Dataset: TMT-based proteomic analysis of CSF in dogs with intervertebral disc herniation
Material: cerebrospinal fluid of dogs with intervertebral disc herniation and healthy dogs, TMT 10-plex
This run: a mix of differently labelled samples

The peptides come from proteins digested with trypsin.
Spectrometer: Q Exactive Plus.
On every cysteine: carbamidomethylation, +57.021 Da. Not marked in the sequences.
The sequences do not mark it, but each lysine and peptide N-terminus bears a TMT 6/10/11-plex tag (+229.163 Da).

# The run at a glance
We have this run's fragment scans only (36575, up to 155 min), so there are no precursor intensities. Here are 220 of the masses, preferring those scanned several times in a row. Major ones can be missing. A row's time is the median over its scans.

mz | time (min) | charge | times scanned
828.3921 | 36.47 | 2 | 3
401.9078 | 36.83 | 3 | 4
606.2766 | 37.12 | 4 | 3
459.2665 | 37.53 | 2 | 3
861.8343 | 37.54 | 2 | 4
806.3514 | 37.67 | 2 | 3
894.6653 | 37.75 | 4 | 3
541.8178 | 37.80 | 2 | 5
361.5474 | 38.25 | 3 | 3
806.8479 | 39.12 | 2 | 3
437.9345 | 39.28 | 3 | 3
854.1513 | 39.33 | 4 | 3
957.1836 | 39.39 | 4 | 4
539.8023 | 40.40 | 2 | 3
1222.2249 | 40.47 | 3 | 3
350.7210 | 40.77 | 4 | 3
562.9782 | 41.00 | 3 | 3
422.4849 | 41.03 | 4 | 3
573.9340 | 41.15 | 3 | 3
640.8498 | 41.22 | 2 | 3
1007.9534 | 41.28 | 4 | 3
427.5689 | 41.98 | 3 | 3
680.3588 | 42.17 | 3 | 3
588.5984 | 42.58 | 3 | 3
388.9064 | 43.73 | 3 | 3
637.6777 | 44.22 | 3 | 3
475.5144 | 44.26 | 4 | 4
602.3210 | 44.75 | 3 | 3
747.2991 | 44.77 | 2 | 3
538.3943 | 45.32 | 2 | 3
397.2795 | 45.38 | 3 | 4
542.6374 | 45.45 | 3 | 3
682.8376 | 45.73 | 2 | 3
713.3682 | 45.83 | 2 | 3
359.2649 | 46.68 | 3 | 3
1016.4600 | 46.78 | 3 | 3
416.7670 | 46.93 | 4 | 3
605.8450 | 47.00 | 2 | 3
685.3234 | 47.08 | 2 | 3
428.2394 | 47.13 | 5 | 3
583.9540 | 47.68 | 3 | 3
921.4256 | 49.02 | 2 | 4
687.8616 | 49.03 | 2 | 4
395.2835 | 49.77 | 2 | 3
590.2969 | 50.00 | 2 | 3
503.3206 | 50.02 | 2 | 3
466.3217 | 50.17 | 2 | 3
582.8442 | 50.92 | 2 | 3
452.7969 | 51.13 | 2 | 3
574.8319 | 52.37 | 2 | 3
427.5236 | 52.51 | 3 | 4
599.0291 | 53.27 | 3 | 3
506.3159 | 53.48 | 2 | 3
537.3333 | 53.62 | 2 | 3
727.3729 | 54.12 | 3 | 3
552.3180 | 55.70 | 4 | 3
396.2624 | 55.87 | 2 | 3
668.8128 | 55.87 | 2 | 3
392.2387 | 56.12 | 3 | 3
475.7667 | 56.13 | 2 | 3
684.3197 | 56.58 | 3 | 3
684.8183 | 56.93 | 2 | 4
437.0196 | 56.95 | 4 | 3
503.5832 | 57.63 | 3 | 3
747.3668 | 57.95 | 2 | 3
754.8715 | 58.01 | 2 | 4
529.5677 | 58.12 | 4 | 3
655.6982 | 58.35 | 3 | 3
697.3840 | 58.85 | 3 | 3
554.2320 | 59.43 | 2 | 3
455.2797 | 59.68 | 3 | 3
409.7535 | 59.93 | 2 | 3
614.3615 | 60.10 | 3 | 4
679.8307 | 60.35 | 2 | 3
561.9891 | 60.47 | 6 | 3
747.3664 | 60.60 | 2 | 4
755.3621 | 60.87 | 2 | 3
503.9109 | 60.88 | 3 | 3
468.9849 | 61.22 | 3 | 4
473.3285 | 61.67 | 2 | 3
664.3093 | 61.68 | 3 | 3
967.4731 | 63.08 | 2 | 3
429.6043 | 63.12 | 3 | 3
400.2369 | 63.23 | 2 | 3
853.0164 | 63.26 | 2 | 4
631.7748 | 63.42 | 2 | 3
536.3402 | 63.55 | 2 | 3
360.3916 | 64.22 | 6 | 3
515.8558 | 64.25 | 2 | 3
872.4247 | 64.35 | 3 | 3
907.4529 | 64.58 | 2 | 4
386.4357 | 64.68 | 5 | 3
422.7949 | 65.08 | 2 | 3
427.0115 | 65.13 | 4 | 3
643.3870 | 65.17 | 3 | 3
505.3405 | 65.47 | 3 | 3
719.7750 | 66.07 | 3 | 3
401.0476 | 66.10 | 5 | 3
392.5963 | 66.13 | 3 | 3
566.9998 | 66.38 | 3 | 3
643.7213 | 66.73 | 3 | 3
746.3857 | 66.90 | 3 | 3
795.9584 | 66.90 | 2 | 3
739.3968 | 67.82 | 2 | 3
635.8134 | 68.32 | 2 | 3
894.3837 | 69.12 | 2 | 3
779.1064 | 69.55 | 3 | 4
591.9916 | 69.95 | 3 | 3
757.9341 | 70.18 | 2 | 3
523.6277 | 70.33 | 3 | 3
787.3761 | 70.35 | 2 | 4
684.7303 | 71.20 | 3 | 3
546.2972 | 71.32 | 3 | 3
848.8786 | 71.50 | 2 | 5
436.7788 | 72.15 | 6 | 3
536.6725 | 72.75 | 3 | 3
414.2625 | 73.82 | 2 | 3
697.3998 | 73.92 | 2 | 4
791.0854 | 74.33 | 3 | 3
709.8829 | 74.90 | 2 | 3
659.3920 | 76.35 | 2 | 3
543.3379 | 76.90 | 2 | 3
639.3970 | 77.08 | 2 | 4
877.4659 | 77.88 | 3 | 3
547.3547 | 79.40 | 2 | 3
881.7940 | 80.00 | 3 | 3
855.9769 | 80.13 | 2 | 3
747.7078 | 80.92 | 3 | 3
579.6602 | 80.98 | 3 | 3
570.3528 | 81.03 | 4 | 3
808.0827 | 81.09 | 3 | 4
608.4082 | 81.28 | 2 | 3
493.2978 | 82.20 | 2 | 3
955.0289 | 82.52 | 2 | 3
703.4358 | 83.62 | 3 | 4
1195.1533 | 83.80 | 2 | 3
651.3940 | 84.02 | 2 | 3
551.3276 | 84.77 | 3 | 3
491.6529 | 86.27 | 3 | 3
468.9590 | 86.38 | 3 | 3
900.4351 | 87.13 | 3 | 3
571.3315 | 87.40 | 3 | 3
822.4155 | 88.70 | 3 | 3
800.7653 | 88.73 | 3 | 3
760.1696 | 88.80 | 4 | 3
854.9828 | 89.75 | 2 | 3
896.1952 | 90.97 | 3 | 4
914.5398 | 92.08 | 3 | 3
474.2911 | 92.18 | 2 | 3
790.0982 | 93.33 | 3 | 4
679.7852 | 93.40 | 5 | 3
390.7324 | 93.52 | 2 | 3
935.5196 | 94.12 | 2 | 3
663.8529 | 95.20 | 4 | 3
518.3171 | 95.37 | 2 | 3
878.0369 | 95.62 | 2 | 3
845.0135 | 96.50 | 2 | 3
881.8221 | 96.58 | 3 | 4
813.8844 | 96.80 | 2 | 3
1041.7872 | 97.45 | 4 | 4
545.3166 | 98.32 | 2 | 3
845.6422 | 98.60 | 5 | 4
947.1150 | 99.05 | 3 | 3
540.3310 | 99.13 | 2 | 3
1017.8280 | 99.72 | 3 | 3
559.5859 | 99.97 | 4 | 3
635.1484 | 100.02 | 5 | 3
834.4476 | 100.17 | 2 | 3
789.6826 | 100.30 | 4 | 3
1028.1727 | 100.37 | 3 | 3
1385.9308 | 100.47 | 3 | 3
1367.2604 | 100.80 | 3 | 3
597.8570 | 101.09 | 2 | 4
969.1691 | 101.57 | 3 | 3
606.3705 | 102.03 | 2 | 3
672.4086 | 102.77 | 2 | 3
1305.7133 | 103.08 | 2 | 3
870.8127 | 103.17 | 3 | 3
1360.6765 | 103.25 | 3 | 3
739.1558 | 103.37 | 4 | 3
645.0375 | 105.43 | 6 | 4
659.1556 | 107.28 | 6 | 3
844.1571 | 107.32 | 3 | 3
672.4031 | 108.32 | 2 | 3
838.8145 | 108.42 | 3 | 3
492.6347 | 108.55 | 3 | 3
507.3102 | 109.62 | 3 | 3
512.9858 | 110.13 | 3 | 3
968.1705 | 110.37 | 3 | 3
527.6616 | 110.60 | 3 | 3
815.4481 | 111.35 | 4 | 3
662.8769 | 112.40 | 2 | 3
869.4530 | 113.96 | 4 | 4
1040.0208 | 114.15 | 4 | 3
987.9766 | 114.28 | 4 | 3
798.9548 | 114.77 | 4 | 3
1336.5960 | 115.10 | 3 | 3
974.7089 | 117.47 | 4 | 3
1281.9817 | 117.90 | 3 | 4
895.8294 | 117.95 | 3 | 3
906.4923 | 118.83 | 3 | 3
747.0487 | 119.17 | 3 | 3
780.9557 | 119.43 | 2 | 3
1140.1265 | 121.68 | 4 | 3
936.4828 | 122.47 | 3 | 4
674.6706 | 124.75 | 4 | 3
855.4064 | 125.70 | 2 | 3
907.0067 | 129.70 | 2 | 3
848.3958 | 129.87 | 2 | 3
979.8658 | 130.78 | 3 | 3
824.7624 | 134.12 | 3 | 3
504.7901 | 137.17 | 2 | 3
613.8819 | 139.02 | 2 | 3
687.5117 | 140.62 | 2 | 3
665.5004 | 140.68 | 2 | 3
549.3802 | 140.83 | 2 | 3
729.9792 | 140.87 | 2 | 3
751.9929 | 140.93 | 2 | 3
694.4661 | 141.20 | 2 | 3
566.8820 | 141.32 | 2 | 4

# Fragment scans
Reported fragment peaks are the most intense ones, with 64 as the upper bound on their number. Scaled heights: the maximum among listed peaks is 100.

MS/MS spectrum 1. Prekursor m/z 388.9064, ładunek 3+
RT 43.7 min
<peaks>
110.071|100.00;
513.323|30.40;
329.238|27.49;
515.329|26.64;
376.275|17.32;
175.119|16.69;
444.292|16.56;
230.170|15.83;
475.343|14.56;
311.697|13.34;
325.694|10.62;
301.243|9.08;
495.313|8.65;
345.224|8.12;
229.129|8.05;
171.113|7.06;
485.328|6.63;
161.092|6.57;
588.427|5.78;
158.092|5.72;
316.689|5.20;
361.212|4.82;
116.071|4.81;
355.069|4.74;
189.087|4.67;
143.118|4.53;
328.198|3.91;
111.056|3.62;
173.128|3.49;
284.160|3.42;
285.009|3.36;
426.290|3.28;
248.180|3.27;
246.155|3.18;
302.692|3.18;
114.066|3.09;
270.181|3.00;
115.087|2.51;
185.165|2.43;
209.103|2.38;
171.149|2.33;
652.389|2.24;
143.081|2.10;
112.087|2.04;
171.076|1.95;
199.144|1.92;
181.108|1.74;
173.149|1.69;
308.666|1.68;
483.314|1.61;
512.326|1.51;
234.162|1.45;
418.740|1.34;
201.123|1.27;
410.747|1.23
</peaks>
Suggested sequence: VPSHAVVAR - 99%
From: Serotransferrin (INHCA, A0A8C0TKF4)
Peak assignments:
y1: 175.12
y2: 246.16
y3: 345.22
y4: 444.29
y5: 515.33
y6: 652.39
y8++: 418.74
b1: 329.24
b2: 426.29
b3: 513.32
b4++: 325.69
b5++: 361.21
b6++: 410.75
y1-NH3: 158.09
y2-NH3: 229.13
y3-NH3: 328.20
b3-H2O: 495.31
b4-H2O++: 316.69
a1: 301.24
a3: 485.33
int(AV-CO): 143.12
int(AV): 171.11
int(VV-CO): 171.15
int(HA-CO): 181.11
int(VV): 199.14
int(HA): 209.10
int(AVV): 270.18
imm. H: 110.07
imm. R-NH3: 112.09
intact tag: 230.17

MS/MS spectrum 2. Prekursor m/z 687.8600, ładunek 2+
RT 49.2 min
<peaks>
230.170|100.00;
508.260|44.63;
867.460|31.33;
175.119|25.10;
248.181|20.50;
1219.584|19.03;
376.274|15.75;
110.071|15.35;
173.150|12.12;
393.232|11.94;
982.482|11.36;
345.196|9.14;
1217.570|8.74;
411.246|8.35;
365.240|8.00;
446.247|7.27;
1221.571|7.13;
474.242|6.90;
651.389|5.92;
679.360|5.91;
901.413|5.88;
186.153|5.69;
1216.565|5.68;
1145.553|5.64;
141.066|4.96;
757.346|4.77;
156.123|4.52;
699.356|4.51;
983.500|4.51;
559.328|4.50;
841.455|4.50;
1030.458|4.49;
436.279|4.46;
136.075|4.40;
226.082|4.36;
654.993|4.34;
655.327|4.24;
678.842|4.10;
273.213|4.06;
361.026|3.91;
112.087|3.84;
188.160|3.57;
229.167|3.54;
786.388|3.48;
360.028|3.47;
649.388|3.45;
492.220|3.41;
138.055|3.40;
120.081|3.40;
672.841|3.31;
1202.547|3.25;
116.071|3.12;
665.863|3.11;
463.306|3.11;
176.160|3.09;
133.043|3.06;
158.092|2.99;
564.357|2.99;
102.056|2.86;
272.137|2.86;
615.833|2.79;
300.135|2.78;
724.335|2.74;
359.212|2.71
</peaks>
Suggested sequence: YN(deam)SESTSK - 99%
From: Histidine-rich glycoprotein (FETUB, A0A8C0NY37)
Peak assignments:
y1: 376.27
y2: 463.31
y3: 564.36
y4: 651.39
y6: 867.46
y7: 982.48
b1: 393.23
b2: 508.26
b4: 724.34
a1: 365.24
imm. E: 102.06
imm. Y: 136.08
intact tag: 230.17

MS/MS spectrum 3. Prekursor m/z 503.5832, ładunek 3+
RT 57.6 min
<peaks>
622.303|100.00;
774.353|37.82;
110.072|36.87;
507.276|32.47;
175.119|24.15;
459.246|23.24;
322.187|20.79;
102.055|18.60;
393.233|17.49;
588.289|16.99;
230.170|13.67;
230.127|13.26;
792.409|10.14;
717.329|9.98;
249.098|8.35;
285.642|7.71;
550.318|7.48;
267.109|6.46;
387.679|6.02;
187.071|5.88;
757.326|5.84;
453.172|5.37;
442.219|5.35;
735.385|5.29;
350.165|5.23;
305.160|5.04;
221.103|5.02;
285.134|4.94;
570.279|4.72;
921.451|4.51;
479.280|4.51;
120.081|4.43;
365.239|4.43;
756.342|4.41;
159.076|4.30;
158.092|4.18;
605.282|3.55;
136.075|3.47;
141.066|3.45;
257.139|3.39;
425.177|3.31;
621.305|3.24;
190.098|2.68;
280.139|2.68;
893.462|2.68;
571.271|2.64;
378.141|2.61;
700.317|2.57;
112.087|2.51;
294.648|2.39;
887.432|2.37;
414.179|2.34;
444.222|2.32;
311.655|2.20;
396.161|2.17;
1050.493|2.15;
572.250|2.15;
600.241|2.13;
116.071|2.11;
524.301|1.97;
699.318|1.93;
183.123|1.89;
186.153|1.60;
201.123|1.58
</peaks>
Suggested sequence: YNDLGEEHFR - 99%
From: Albumin (ALB, P49822)
Peak assignments:
y1: 175.12
y2: 322.19
y3: 459.25
y3++: 230.13
y4: 588.29
y4++: 294.65
y5: 717.33
y6: 774.35
y6++: 387.68
y7: 887.43
y7++: 444.22
b1: 393.23
b2: 507.28
b3: 622.30
b4: 735.39
b5: 792.41
b6: 921.45
b7: 1050.49
y1-NH3: 158.09
y2-NH3: 305.16
y3-NH3: 442.22
y4-H2O: 570.28
y4-H2O++: 285.64
y5-H2O: 699.32
y5-H2O++: 350.17
y6-H2O: 756.34
y6-NH3: 757.33
b3-NH3: 605.28
a1: 365.24
a2: 479.28
a6: 893.46
int(GE-CO): 159.08
int(GE): 187.07
int(EH-H2O): 249.10
int(HF-CO): 257.14
int(EH): 267.11
int(HF): 285.13
int(EHF): 414.18
int(GEEH): 453.17
imm. E: 102.06
imm. H: 110.07
imm. R-NH3: 112.09
imm. F: 120.08
imm. Y: 136.08
intact tag: 230.17

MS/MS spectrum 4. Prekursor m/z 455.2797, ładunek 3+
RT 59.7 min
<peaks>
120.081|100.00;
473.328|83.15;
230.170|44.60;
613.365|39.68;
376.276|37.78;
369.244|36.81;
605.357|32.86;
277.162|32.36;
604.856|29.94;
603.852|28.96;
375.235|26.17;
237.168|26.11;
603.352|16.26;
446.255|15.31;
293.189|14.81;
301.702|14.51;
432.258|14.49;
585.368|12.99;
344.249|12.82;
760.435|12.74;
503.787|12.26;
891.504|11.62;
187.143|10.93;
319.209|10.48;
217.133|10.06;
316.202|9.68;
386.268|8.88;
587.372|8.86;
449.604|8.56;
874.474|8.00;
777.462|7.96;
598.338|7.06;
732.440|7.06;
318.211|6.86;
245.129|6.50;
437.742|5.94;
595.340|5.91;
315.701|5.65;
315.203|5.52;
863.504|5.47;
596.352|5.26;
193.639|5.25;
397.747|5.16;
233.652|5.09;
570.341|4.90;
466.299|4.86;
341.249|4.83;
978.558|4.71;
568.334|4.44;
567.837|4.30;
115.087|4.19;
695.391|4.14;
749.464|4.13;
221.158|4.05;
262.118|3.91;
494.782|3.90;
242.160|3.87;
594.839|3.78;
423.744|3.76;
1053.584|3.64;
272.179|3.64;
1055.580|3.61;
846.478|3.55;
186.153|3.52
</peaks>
Suggested sequence: RPFFNPK - 98%
From: Clusterin (CLU, P25473)
Peak assignments:
y1: 376.28
y2: 473.33
y2++: 237.17
y3: 587.37
y6: 978.56
b1: 386.27
b1++: 193.64
b3++: 315.70
b4: 777.46
b5: 891.50
b5++: 446.26
b6++: 494.78
y3-NH3: 570.34
b2-NH3: 466.30
b2-NH3++: 233.65
b3-NH3: 613.37
b4-NH3: 760.44
b5-NH3: 874.47
b5-NH3++: 437.74
a4: 749.46
a5: 863.50
prec-NH3+++: 449.60
int(PF-CO): 217.13
int(PF): 245.13
int(FN): 262.12
imm. F: 120.08
intact tag: 230.17

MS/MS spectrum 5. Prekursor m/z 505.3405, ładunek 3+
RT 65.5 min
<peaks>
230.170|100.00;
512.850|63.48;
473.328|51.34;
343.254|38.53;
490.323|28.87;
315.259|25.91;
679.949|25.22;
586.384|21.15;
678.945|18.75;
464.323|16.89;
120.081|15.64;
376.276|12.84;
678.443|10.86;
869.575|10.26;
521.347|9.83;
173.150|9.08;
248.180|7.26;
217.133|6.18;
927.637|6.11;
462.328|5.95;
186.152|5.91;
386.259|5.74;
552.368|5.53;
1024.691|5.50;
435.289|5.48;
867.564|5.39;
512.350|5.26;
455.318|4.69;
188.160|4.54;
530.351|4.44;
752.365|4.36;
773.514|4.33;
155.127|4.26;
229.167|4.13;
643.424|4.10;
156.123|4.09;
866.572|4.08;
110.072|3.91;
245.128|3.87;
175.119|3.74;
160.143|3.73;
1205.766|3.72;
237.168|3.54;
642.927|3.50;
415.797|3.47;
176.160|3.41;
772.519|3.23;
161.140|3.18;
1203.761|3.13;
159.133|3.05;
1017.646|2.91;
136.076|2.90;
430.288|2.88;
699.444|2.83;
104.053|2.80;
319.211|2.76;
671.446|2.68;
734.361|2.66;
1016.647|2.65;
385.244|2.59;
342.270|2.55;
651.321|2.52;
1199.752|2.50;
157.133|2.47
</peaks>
Suggested sequence: IFPPKPK - 99%
From: Ig-like domain-containing protein (A0A8C0Q6U1)
Peak assignments:
y1: 376.28
y2: 473.33
y2++: 237.17
y3++: 415.80
y4: 927.64
y4++: 464.32
y5: 1024.69
y5++: 512.85
y6++: 586.38
b1: 343.25
b2: 490.32
b5++: 521.35
y2-H2O: 455.32
a1: 315.26
a2: 462.33
int(FP-CO): 217.13
int(FP): 245.13
int(PPK): 552.37
int(FPPK): 699.44
imm. F: 120.08
intact tag: 230.17

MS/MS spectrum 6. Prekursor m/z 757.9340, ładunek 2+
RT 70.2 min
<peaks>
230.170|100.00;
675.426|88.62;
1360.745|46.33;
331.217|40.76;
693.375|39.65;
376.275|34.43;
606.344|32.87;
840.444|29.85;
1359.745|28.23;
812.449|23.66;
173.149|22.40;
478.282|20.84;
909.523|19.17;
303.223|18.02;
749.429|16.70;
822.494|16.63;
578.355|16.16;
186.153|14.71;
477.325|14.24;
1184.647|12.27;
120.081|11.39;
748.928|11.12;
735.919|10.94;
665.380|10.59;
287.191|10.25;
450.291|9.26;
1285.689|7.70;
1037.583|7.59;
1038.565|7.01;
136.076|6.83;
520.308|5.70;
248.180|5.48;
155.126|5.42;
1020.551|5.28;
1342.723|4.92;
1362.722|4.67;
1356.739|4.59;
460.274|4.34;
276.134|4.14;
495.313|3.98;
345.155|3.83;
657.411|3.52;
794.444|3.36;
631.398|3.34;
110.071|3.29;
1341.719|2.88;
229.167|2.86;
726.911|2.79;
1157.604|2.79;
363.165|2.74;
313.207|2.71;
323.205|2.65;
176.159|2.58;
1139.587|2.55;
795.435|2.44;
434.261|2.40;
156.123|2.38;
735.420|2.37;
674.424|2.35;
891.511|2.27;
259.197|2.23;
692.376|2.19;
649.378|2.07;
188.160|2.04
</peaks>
Suggested sequence: TFQSFPTTK - 99%
From: Hemoglobin subunit alpha (HBA, P60529) (or a close relative)
Peak assignments:
y1: 376.28
y2: 477.33
y4: 675.43
y5: 822.49
y6: 909.52
y7: 1037.58
y8: 1184.65
b1: 331.22
b2: 478.28
b3: 606.34
b4: 693.38
b5: 840.44
b8: 1139.59
y4-H2O: 657.41
y6-H2O: 891.51
b2-H2O: 460.27
a1: 303.22
a2: 450.29
a3: 578.36
a4: 665.38
a5: 812.45
prec-H2O++: 748.93
prec-NH3++: 749.43
int(FQ): 276.13
int(FQS-H2O): 345.16
int(FQS): 363.17
imm. F: 120.08
intact tag: 230.17

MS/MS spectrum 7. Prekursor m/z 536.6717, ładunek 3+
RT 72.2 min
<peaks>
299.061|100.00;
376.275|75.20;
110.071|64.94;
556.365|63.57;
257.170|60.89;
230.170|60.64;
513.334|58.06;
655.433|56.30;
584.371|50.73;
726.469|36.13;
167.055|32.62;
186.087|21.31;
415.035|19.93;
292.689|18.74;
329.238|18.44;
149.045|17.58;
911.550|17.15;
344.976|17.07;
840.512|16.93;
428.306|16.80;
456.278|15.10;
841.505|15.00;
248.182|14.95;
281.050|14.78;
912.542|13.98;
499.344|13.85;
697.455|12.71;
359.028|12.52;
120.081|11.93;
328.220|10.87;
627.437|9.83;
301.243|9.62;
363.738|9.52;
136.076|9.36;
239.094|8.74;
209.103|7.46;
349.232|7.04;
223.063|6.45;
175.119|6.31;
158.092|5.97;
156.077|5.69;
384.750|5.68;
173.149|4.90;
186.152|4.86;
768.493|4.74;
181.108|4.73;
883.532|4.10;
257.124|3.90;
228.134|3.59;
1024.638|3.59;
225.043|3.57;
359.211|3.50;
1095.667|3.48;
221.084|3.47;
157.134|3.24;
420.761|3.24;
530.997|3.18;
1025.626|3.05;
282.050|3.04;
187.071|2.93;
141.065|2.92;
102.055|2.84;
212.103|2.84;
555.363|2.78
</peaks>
Suggested sequence: VVAGVANALAHK - 99%
From: Hemoglobin subunit beta (HBB, P60524) (or a close relative)
Peak assignments:
y1: 376.28
y2: 513.33
y2++: 257.17
y3: 584.37
y3++: 292.69
y4: 697.46
y4++: 349.23
y5: 768.49
y5++: 384.75
b1: 329.24
b2: 428.31
b3: 499.34
b4: 556.37
b5: 655.43
b6: 726.47
b7: 840.51
b8: 911.55
b9: 1024.64
b10: 1095.67
a1: 301.24
a5: 627.44
prec-NH3+++: 531.00
int(AN-CO): 158.09
int(AH-CO): 181.11
int(AN): 186.09
int(AH): 209.10
int(VAG): 228.13
int(ANA): 257.12
imm. H: 110.07
intact tag: 230.17

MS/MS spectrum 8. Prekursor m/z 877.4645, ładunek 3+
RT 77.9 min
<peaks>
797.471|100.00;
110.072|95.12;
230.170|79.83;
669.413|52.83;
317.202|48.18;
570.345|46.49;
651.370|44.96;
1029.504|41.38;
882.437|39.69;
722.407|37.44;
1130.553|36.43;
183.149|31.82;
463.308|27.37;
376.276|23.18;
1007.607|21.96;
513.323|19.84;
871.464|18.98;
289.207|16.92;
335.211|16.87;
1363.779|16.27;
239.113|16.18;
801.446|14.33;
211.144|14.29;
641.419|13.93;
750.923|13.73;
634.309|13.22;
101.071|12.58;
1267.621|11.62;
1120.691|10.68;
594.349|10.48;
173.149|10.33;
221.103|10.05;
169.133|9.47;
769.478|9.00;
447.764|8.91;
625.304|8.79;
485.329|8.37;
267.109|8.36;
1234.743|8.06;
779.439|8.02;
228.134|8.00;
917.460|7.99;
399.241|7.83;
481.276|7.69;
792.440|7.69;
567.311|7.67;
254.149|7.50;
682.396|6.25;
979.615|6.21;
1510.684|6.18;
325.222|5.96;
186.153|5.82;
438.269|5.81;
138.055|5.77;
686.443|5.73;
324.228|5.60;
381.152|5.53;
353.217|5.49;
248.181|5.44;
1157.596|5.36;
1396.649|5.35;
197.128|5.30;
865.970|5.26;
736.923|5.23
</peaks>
Suggested sequence: SPVGVQPILNEHTFCAGMSK - 99%
From: Haptoglobin (HP, P19006)
Peak assignments:
y1: 376.28
y2: 463.31
y3: 594.35
y4: 651.37
y5: 722.41
y6: 882.44
y7: 1029.50
y8: 1130.55
y9: 1267.62
y9++: 634.31
y10: 1396.65
y11: 1510.68
y14++: 917.46
y19++: 1157.60
b1: 317.20
b3: 513.32
b4: 570.35
b5: 669.41
b6: 797.47
b8: 1007.61
b9: 1120.69
b10: 1234.74
b11: 1363.78
b12++: 750.92
b13++: 801.45
y9-H2O++: 625.30
b13-H2O++: 792.44
b14-H2O++: 865.97
a1: 289.21
a3: 485.33
a5: 641.42
a6: 769.48
a8: 979.62
prec-H2O+++: 871.46
int(PV-CO): 169.13
int(PI-CO): 183.15
int(PV): 197.13
int(PI): 211.14
int(HT-H2O): 221.10
int(VQ): 228.13
int(HT): 239.11
int(PVG): 254.15
int(EH): 267.11
int(PIL): 324.23
int(PVGV): 353.22
int(NEH): 381.15
int(VQPI): 438.27
int(PVGVQ): 481.28
int(PILNE): 567.31
imm. Q: 101.07
imm. H: 110.07
intact tag: 230.17

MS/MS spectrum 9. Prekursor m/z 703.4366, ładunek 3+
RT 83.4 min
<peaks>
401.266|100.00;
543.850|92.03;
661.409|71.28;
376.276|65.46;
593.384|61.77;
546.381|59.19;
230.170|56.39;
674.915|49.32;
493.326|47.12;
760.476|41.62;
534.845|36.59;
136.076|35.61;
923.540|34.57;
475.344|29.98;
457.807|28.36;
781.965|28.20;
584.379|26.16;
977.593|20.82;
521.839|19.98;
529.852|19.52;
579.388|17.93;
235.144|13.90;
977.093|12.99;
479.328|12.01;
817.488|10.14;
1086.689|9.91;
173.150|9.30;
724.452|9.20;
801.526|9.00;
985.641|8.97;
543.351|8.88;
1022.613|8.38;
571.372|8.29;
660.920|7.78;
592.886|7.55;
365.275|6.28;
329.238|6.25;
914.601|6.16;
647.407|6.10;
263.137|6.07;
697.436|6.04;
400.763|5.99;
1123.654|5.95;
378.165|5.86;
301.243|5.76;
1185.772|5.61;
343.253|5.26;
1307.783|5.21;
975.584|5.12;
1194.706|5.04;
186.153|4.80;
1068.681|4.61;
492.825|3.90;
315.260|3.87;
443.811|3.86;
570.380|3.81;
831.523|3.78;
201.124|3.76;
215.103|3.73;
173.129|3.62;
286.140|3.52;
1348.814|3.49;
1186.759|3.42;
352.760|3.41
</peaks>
Suggested sequence: VKDLATVYVDAVK - 99%
From: Apolipoprotein A-I (APOA1, P02648)
Peak assignments:
y1: 376.28
y2: 475.34
y3: 546.38
y4: 661.41
y5: 760.48
y6: 923.54
y7: 1022.61
y8: 1123.65
y9: 1194.71
y10: 1307.78
b1: 329.24
b3: 801.53
b3++: 401.27
b4: 914.60
b4++: 457.81
b5: 985.64
b5++: 493.33
b6: 1086.69
b6++: 543.85
b7: 1185.77
b7++: 593.38
b8: 1348.81
b8++: 674.92
b9++: 724.45
b10++: 781.97
b11++: 817.49
b6-H2O: 1068.68
b6-H2O++: 534.85
b7-H2O++: 584.38
a1: 301.24
prec-H2O+++: 697.44
int(TV-CO): 173.13
int(TV): 201.12
int(VD): 215.10
int(VY-CO): 235.14
int(VY): 263.14
int(VDA): 286.14
int(YVD): 378.17
imm. Y: 136.08
intact tag: 230.17

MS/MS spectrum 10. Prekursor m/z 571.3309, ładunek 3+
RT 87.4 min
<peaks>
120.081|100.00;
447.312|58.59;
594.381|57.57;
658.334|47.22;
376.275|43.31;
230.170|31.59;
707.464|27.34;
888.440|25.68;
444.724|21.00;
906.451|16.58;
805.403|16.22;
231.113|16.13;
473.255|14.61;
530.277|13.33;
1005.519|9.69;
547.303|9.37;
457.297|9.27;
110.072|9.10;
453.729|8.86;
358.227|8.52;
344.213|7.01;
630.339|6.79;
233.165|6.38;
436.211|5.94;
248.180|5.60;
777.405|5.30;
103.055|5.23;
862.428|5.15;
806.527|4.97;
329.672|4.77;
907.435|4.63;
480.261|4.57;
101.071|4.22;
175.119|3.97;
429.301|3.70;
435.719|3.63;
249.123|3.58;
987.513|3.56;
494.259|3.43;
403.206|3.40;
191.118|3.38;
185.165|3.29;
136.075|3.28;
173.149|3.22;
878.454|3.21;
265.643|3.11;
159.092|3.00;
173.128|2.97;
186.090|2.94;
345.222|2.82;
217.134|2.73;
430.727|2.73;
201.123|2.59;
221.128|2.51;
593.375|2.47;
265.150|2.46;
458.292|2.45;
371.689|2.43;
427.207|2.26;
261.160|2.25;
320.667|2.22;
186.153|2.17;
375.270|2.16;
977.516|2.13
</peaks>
Suggested sequence: QDGQFTVLFAK - 99%
From: Alpha-2-HS-glycoprotein (AHSG, A0A8C0P2U0)
Peak assignments:
y1: 376.28
y2: 447.31
y3: 594.38
y4: 707.46
y5: 806.53
b1: 358.23
b2: 473.26
b3: 530.28
b4: 658.33
b5: 805.40
b6: 906.45
b7: 1005.52
y2-H2O: 429.30
b6-H2O: 888.44
b7-H2O: 987.51
a4: 630.34
a5: 777.41
a6: 878.45
int(TV-CO): 173.13
int(TV): 201.12
int(FT-CO): 221.13
int(FT-H2O): 231.11
int(LF-CO): 233.17
int(FT): 249.12
int(LF): 261.16
imm. Q: 101.07
imm. F: 120.08
intact tag: 230.17

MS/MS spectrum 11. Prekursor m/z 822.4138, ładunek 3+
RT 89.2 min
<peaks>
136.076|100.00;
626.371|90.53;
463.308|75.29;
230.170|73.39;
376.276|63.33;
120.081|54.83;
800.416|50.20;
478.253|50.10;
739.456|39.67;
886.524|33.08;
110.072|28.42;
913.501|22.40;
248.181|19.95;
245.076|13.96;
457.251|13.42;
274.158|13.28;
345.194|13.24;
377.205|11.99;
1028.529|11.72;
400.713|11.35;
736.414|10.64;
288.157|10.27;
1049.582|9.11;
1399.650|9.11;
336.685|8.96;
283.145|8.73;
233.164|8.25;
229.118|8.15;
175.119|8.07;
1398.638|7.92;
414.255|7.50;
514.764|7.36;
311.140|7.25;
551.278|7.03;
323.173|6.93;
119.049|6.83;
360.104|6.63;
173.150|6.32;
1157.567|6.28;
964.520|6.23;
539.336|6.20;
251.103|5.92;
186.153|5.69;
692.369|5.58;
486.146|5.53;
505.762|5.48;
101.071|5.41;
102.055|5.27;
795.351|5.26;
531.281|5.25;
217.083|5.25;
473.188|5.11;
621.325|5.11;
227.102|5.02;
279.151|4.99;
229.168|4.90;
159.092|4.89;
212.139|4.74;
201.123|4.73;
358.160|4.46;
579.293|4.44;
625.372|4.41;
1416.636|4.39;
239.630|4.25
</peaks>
Suggested sequence: M(ox)TPPQLDEDGSYFLYSK - 99%
From: Ig-like domain-containing protein (A0A8I3P2N6)
Peak assignments:
y1: 376.28
y2: 463.31
y3: 626.37
y4: 739.46
y5: 886.52
y6: 1049.58
b1: 377.21
b2: 478.25
b5: 800.42
b6: 913.50
b7: 1028.53
b8: 1157.57
b2-CH4SO: 414.26
b5-CH4SO: 736.41
b11-H2O: 1398.64
int(LD-CO): 201.12
int(DE-CO): 217.08
int(LD): 229.12
int(DE): 245.08
int(SY): 251.10
int(YF-CO): 283.15
int(YF): 311.14
int(PPQ): 323.17
int(LDE): 358.16
int(DED): 360.10
int(LDED): 473.19
int(PPQLD): 551.28
imm. Q: 101.07
imm. E: 102.06
imm. F: 120.08
imm. Y: 136.08
intact tag: 230.17
b11-H2O isotope: 1399.65

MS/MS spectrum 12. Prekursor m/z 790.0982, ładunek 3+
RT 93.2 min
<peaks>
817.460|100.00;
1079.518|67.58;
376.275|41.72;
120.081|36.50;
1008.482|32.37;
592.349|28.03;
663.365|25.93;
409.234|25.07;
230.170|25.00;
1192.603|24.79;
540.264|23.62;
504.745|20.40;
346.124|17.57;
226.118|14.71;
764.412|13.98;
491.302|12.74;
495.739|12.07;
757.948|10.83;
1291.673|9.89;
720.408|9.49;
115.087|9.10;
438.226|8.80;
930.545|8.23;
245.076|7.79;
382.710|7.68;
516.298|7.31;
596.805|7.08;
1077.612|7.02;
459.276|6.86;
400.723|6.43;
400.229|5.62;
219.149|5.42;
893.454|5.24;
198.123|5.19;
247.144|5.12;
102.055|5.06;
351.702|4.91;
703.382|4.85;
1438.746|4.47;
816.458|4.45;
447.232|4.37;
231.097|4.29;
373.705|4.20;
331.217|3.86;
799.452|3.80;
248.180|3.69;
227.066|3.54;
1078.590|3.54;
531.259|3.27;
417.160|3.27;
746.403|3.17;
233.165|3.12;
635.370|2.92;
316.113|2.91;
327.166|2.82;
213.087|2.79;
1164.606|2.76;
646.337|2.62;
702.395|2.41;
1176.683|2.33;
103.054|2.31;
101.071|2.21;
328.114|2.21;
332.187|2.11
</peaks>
Suggested sequence: TQGFTEDAIVFLPQTDK - 99%
From: Prostaglandin-H2 D-isomerase (PTGDS, Q9XS65)
Peak assignments:
y1: 376.28
y2: 491.30
y3: 592.35
y4: 720.41
y5: 817.46
y5++: 409.23
y6: 930.55
y7: 1077.61
y8: 1176.68
b1: 331.22
b2: 459.28
b3: 516.30
b4: 663.37
b5: 764.41
b6: 893.45
b7: 1008.48
b8: 1079.52
b9: 1192.60
b10: 1291.67
b11: 1438.75
y4-H2O: 702.40
y4-NH3: 703.38
y4-H2O++: 351.70
y5-H2O: 799.45
y5-H2O++: 400.23
y5-NH3++: 400.72
b4-NH3: 646.34
b5-H2O: 746.40
a4: 635.37
a9: 1164.61
int(PQ-CO): 198.12
int(TE-H2O): 213.09
int(VF-CO): 219.15
int(PQ): 226.12
int(ED-H2O): 227.07
int(TE): 231.10
int(ED): 245.08
int(VF): 247.14
int(EDA): 316.11
int(PQT): 327.17
int(TED-H2O): 328.11
int(TED): 346.12
int(TEDA): 417.16
imm. Q: 101.07
imm. E: 102.06
imm. F: 120.08
intact tag: 230.17

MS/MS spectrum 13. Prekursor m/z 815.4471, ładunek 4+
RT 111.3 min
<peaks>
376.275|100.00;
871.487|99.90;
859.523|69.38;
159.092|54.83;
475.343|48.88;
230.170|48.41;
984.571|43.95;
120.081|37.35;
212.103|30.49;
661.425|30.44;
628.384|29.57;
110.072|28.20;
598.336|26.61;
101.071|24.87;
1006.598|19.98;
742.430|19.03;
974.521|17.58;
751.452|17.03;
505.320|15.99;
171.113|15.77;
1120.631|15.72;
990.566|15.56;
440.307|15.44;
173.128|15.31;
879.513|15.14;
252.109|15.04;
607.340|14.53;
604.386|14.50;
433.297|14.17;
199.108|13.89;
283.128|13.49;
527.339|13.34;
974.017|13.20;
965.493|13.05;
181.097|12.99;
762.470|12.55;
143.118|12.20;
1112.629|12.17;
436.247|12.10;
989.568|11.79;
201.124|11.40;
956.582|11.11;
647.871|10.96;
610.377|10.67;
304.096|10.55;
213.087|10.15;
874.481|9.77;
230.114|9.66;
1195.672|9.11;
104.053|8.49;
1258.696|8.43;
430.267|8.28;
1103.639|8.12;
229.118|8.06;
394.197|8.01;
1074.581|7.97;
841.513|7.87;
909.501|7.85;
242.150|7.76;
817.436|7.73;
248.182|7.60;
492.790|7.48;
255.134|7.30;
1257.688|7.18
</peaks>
Suggested sequence: PLSTWGLQTVEALTFQHNFPTWVK - 99%
From: Angiotensinogen (AGT, A0A8C0NFU3)
Peak assignments:
y1: 376.28
y2: 475.34
y3: 661.43
y4: 762.47
y5: 859.52
y5++: 430.27
y6: 1006.60
y7: 1120.63
y8: 1257.69
y11++: 817.44
y13++: 909.50
y14++: 974.02
b2: 440.31
b3: 527.34
b4: 628.38
b6: 871.49
b7: 984.57
b8: 1112.63
y5-H2O: 841.51
y6-NH3: 989.57
b4-H2O: 610.38
b9-H2O: 1195.67
a7: 956.58
int(GL-CO): 143.12
int(GL): 171.11
int(LS-CO): 173.13
int(PT-H2O): 181.10
int(PT): 199.11
int(LS): 201.12
int(QT-H2O): 212.10
int(VE): 229.12
int(QT): 230.11
int(LQ): 242.15
int(HN): 252.11
imm. Q: 101.07
imm. H: 110.07
imm. F: 120.08
imm. W: 159.09
intact tag: 230.17
y14++ isotope: 974.52
y8 isotope: 1258.70

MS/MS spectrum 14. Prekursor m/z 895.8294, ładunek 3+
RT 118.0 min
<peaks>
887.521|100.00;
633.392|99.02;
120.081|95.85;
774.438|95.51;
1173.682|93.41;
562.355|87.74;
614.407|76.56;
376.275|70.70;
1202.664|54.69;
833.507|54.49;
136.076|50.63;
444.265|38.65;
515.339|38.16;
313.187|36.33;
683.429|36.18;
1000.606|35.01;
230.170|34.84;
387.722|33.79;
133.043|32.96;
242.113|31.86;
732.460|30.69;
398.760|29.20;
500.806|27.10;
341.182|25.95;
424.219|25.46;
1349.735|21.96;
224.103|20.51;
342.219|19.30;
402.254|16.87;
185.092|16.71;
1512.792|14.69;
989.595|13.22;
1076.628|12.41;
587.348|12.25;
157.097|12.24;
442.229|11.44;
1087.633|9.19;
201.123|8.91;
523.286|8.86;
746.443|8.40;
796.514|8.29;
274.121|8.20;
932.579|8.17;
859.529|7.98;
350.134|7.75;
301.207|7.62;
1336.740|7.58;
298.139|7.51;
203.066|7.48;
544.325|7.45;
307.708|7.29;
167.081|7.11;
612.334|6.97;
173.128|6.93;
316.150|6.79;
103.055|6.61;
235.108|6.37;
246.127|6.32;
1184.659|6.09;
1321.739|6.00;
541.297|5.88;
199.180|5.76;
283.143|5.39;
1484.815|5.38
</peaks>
Suggested sequence: ATLVCLISDFYPSGVTVAWK - 99%
From: Ig-like domain-containing protein (A0A8C0PF25)
Peak assignments:
y1: 376.28
y2: 562.36
y3: 633.39
y4: 732.46
y5: 833.51
y6: 932.58
y7: 989.60
y8: 1076.63
y9: 1173.68
y9++: 587.35
y10: 1336.74
b1: 301.21
b2: 402.25
b3: 515.34
b4: 614.41
b5: 774.44
b6: 887.52
b7: 1000.61
b8: 1087.63
b9: 1202.66
b10: 1349.74
b11: 1512.79
b9-H2O: 1184.66
a5: 746.44
a6: 859.53
a10: 1321.74
int(GV): 157.10
int(PS-H2O): 167.08
int(IS-CO): 173.13
int(PS): 185.09
int(IS): 201.12
int(SD): 203.07
int(PSG-H2O): 224.10
int(PSG): 242.11
int(CL-CO): 246.13
int(CL): 274.12
int(ISD-H2O): 298.14
int(ISD): 316.15
int(PSGV): 341.18
int(SDF): 350.13
int(PSGVT): 442.23
int(PSGVTV): 541.30
imm. F: 120.08
imm. C(cam): 133.04
imm. Y: 136.08
intact tag: 230.17

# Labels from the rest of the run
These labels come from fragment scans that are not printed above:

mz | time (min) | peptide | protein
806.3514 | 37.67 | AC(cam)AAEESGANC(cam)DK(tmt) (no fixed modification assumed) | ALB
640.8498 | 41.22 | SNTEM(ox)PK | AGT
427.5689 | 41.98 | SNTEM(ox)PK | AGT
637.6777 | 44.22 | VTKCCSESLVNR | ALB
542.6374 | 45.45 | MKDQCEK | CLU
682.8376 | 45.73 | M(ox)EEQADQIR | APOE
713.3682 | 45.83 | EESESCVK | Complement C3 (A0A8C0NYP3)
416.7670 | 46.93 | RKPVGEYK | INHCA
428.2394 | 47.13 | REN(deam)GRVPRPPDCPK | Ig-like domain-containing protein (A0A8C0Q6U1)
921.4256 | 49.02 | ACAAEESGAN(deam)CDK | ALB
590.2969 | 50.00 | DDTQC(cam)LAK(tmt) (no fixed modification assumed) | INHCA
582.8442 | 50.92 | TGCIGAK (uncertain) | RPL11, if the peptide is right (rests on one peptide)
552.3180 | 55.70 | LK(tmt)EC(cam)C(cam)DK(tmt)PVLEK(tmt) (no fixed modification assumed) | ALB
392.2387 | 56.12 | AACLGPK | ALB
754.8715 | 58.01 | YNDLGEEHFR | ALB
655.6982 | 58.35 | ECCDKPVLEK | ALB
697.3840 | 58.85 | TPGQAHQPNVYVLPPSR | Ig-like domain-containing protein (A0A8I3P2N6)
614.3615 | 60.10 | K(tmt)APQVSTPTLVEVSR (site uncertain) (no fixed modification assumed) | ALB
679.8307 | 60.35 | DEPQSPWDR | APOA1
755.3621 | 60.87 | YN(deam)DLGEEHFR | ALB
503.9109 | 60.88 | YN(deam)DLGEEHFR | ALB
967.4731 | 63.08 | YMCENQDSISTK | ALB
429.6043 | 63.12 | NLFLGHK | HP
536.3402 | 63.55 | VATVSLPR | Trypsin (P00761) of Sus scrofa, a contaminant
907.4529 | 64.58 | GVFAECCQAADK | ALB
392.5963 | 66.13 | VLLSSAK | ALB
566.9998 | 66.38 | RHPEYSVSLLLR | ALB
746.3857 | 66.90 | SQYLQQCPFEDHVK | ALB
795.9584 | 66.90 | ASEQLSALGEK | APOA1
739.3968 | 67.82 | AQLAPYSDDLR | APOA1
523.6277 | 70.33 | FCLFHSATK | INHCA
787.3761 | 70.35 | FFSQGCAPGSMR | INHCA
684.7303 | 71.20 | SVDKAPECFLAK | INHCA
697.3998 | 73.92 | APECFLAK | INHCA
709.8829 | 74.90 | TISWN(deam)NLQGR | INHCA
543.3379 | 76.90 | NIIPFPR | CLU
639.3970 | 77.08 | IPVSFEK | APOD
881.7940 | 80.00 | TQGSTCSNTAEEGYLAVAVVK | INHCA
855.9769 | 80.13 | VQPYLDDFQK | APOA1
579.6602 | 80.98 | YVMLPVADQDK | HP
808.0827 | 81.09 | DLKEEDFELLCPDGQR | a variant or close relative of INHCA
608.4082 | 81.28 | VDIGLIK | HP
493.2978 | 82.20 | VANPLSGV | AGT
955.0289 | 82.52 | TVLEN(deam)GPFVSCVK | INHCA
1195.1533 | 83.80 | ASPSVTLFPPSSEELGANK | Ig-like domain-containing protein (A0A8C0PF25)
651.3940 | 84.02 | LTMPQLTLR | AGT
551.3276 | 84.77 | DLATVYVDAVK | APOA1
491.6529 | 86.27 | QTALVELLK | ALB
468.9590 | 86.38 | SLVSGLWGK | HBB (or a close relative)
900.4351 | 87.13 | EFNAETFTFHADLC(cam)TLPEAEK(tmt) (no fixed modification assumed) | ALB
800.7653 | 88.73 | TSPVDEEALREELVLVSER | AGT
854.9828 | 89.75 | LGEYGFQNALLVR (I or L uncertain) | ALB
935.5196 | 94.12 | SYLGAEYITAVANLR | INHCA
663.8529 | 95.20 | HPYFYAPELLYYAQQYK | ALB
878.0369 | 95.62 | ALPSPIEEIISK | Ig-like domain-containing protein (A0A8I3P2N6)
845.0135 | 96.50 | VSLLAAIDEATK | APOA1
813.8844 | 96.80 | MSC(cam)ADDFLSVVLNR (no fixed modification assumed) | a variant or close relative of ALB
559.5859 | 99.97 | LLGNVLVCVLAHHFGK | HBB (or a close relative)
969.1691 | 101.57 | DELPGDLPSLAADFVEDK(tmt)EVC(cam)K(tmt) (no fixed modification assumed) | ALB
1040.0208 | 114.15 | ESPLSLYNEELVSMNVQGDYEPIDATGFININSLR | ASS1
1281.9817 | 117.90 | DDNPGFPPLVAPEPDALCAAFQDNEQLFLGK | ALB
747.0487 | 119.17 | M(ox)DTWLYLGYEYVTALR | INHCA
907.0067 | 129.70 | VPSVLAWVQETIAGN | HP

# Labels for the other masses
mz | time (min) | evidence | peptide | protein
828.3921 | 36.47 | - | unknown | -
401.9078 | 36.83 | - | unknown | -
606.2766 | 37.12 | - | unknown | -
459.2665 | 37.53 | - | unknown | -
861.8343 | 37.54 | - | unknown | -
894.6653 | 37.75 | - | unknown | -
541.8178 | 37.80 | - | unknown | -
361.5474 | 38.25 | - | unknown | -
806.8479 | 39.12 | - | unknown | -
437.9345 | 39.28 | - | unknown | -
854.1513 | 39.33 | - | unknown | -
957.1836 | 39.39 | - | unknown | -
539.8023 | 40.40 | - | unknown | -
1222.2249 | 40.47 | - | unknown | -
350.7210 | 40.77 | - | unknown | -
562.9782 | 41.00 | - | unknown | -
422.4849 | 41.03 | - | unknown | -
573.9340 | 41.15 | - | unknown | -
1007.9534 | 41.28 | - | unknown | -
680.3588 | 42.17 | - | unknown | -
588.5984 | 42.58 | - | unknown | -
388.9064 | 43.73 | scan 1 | VPSHAVVAR | INHCA
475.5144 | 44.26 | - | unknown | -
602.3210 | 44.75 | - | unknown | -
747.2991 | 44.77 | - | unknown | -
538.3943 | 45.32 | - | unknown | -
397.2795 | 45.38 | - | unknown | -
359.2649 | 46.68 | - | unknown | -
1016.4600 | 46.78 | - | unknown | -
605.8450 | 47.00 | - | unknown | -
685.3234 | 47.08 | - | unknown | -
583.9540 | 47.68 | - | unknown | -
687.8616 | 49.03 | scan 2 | YN(deam)SESTSK | FETUB
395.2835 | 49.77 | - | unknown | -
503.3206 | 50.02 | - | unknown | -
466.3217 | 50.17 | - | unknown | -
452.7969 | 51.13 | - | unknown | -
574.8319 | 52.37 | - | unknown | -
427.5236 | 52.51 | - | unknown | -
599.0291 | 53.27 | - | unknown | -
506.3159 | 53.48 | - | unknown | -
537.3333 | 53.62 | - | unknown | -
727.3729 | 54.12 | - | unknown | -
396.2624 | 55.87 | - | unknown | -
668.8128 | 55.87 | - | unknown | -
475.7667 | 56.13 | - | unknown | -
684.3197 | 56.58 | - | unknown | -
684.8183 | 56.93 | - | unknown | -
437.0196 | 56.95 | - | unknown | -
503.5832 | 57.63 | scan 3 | YNDLGEEHFR | ALB
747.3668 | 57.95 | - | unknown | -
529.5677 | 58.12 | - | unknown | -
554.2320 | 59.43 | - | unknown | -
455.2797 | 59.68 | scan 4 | RPFFNPK | CLU
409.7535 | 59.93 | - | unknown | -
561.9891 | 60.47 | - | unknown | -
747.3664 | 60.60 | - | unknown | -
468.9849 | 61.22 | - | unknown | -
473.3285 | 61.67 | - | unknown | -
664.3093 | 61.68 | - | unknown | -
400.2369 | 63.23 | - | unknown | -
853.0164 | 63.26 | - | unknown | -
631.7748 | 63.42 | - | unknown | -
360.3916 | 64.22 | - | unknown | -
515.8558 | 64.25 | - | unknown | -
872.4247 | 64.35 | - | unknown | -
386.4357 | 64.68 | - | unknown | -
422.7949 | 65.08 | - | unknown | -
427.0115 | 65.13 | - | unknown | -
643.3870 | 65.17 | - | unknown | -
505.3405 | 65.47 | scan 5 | IFPPKPK | Ig-like domain-containing protein (A0A8C0Q6U1)
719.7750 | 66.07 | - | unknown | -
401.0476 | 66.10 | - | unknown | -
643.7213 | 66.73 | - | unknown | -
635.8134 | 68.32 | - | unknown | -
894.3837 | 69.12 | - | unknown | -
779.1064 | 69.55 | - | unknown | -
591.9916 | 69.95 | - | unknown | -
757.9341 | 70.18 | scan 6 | TFQSFPTTK | HBA (or a close relative)
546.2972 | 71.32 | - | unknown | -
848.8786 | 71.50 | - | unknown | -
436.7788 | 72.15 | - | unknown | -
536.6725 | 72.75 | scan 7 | VVAGVANALAHK | HBB (or a close relative)
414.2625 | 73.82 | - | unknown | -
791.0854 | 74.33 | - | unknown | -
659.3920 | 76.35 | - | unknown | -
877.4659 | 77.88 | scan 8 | SPVGVQPILNEHTFCAGMSK | HP
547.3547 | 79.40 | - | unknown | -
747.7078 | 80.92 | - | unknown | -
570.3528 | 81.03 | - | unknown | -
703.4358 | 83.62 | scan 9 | VKDLATVYVDAVK | APOA1
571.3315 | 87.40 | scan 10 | QDGQFTVLFAK | AHSG
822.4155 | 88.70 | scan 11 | M(ox)TPPQLDEDGSYFLYSK | Ig-like domain-containing protein (A0A8I3P2N6)
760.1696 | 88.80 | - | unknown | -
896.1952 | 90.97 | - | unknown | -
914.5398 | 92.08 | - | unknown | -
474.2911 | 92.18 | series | likely a PEG-type polymer or detergent, one of a series 44.026 Da apart in neutral mass | -
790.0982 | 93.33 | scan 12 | TQGFTEDAIVFLPQTDK | PTGDS
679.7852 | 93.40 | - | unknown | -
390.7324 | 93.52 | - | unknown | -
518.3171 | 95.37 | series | likely a PEG-type polymer or detergent, one of a series 44.026 Da apart in neutral mass | -
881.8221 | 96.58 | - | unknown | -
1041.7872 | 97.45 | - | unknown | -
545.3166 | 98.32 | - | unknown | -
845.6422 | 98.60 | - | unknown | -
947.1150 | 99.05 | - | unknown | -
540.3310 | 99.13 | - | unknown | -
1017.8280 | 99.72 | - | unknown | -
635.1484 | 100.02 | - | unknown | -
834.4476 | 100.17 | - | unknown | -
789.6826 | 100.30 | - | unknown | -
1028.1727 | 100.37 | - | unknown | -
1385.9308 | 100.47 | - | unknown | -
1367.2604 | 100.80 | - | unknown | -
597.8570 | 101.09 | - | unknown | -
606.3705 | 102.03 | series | likely a PEG-type polymer or detergent, one of a series 44.026 Da apart in neutral mass | -
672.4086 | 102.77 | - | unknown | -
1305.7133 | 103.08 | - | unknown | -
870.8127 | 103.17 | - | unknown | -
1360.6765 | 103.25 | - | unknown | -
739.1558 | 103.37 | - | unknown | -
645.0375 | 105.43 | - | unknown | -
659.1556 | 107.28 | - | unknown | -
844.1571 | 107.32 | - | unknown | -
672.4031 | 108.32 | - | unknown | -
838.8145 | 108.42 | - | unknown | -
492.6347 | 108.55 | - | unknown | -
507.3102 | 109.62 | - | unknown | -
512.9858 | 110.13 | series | likely a PEG-type polymer or detergent, one of a series 44.026 Da apart in neutral mass | -
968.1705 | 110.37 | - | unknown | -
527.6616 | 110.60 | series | likely a PEG-type polymer or detergent, one of a series 44.026 Da apart in neutral mass | -
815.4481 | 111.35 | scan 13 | PLSTWGLQTVEALTFQHNFPTWVK | AGT
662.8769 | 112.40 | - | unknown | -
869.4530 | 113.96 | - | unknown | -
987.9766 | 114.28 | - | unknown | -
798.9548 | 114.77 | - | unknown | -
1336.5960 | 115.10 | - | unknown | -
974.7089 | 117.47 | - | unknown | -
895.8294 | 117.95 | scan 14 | ATLVCLISDFYPSGVTVAWK | Ig-like domain-containing protein (A0A8C0PF25)
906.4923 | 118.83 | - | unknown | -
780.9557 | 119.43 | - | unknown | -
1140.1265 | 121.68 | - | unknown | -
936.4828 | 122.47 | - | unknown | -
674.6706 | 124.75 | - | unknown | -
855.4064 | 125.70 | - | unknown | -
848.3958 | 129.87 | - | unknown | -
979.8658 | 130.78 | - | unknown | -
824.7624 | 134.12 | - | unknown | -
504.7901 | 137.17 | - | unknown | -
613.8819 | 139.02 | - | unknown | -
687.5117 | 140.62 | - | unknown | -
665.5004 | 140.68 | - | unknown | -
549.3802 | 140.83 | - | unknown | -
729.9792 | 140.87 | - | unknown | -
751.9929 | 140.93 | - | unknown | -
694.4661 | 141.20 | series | likely a PEG-type polymer or detergent, one of a series 44.026 Da apart in neutral mass | -
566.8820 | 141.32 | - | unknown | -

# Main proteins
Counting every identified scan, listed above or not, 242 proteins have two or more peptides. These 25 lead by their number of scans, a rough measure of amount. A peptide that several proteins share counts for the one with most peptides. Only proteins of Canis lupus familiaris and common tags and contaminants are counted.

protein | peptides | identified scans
Albumin (ALB, P49822) | 190 | 1828
Serotransferrin (INHCA, A0A8C0TKF4) | 98 | 384
Complement C3 (C3, A0A8C0NYP3) | 124 | 275
Apolipoprotein A-I (APOA1, P02648) | 40 | 168
Haptoglobin (HP, P19006) | 35 | 148
Ig-like domain-containing protein (A0A8C0Q6U1) | 45 | 143
Clusterin (CLU, P25473) | 32 | 120
Angiotensinogen (AGT, A0A8C0NFU3) | 44 | 119
Apolipoprotein E (APOE, P18649) | 29 | 114
C4a anaphylatoxin (LOC481722, A0A8P0PB17) | 62 | 97
Hemoglobin subunit beta (HBB, P60524) | 27 | 92
Vitamin D-binding protein (GC, A0A8P0TJY2) | 36 | 89
Alpha 1 antitrypsin (SERPINA1, A1ILJ0) | 26 | 87
Pregnancy zone protein-like (LOC611458, A0A8C0NZB9) | 51 | 75
Fibronectin (FN1, Q28275) | 56 | 72
Alpha-2-HS-glycoprotein (AHSG, A0A8C0P2U0) | 15 | 66
Gelsolin (GSN, A0A8P0N6J4) | 33 | 63
Ig-like domain-containing protein (A0A8C0PF25) | 16 | 63
Plasminogen (PLG, A0A8C0N481) | 39 | 62
Complement factor H (CFH, A0A8C0S2A6) | 42 | 59
Prostaglandin-H2 D-isomerase (PTGDS, Q9XS65) | 13 | 58
Histidine-rich glycoprotein (FETUB, A0A8C0NY37) | 24 | 54
Ig-like domain-containing protein (A0A8I3P2N6) | 22 | 54
Hemopexin (HPX, A0A8C0T7L3) | 22 | 49
Alpha-2-macroglobulin (A2M, A0A8I3Q5H9) | 33 | 45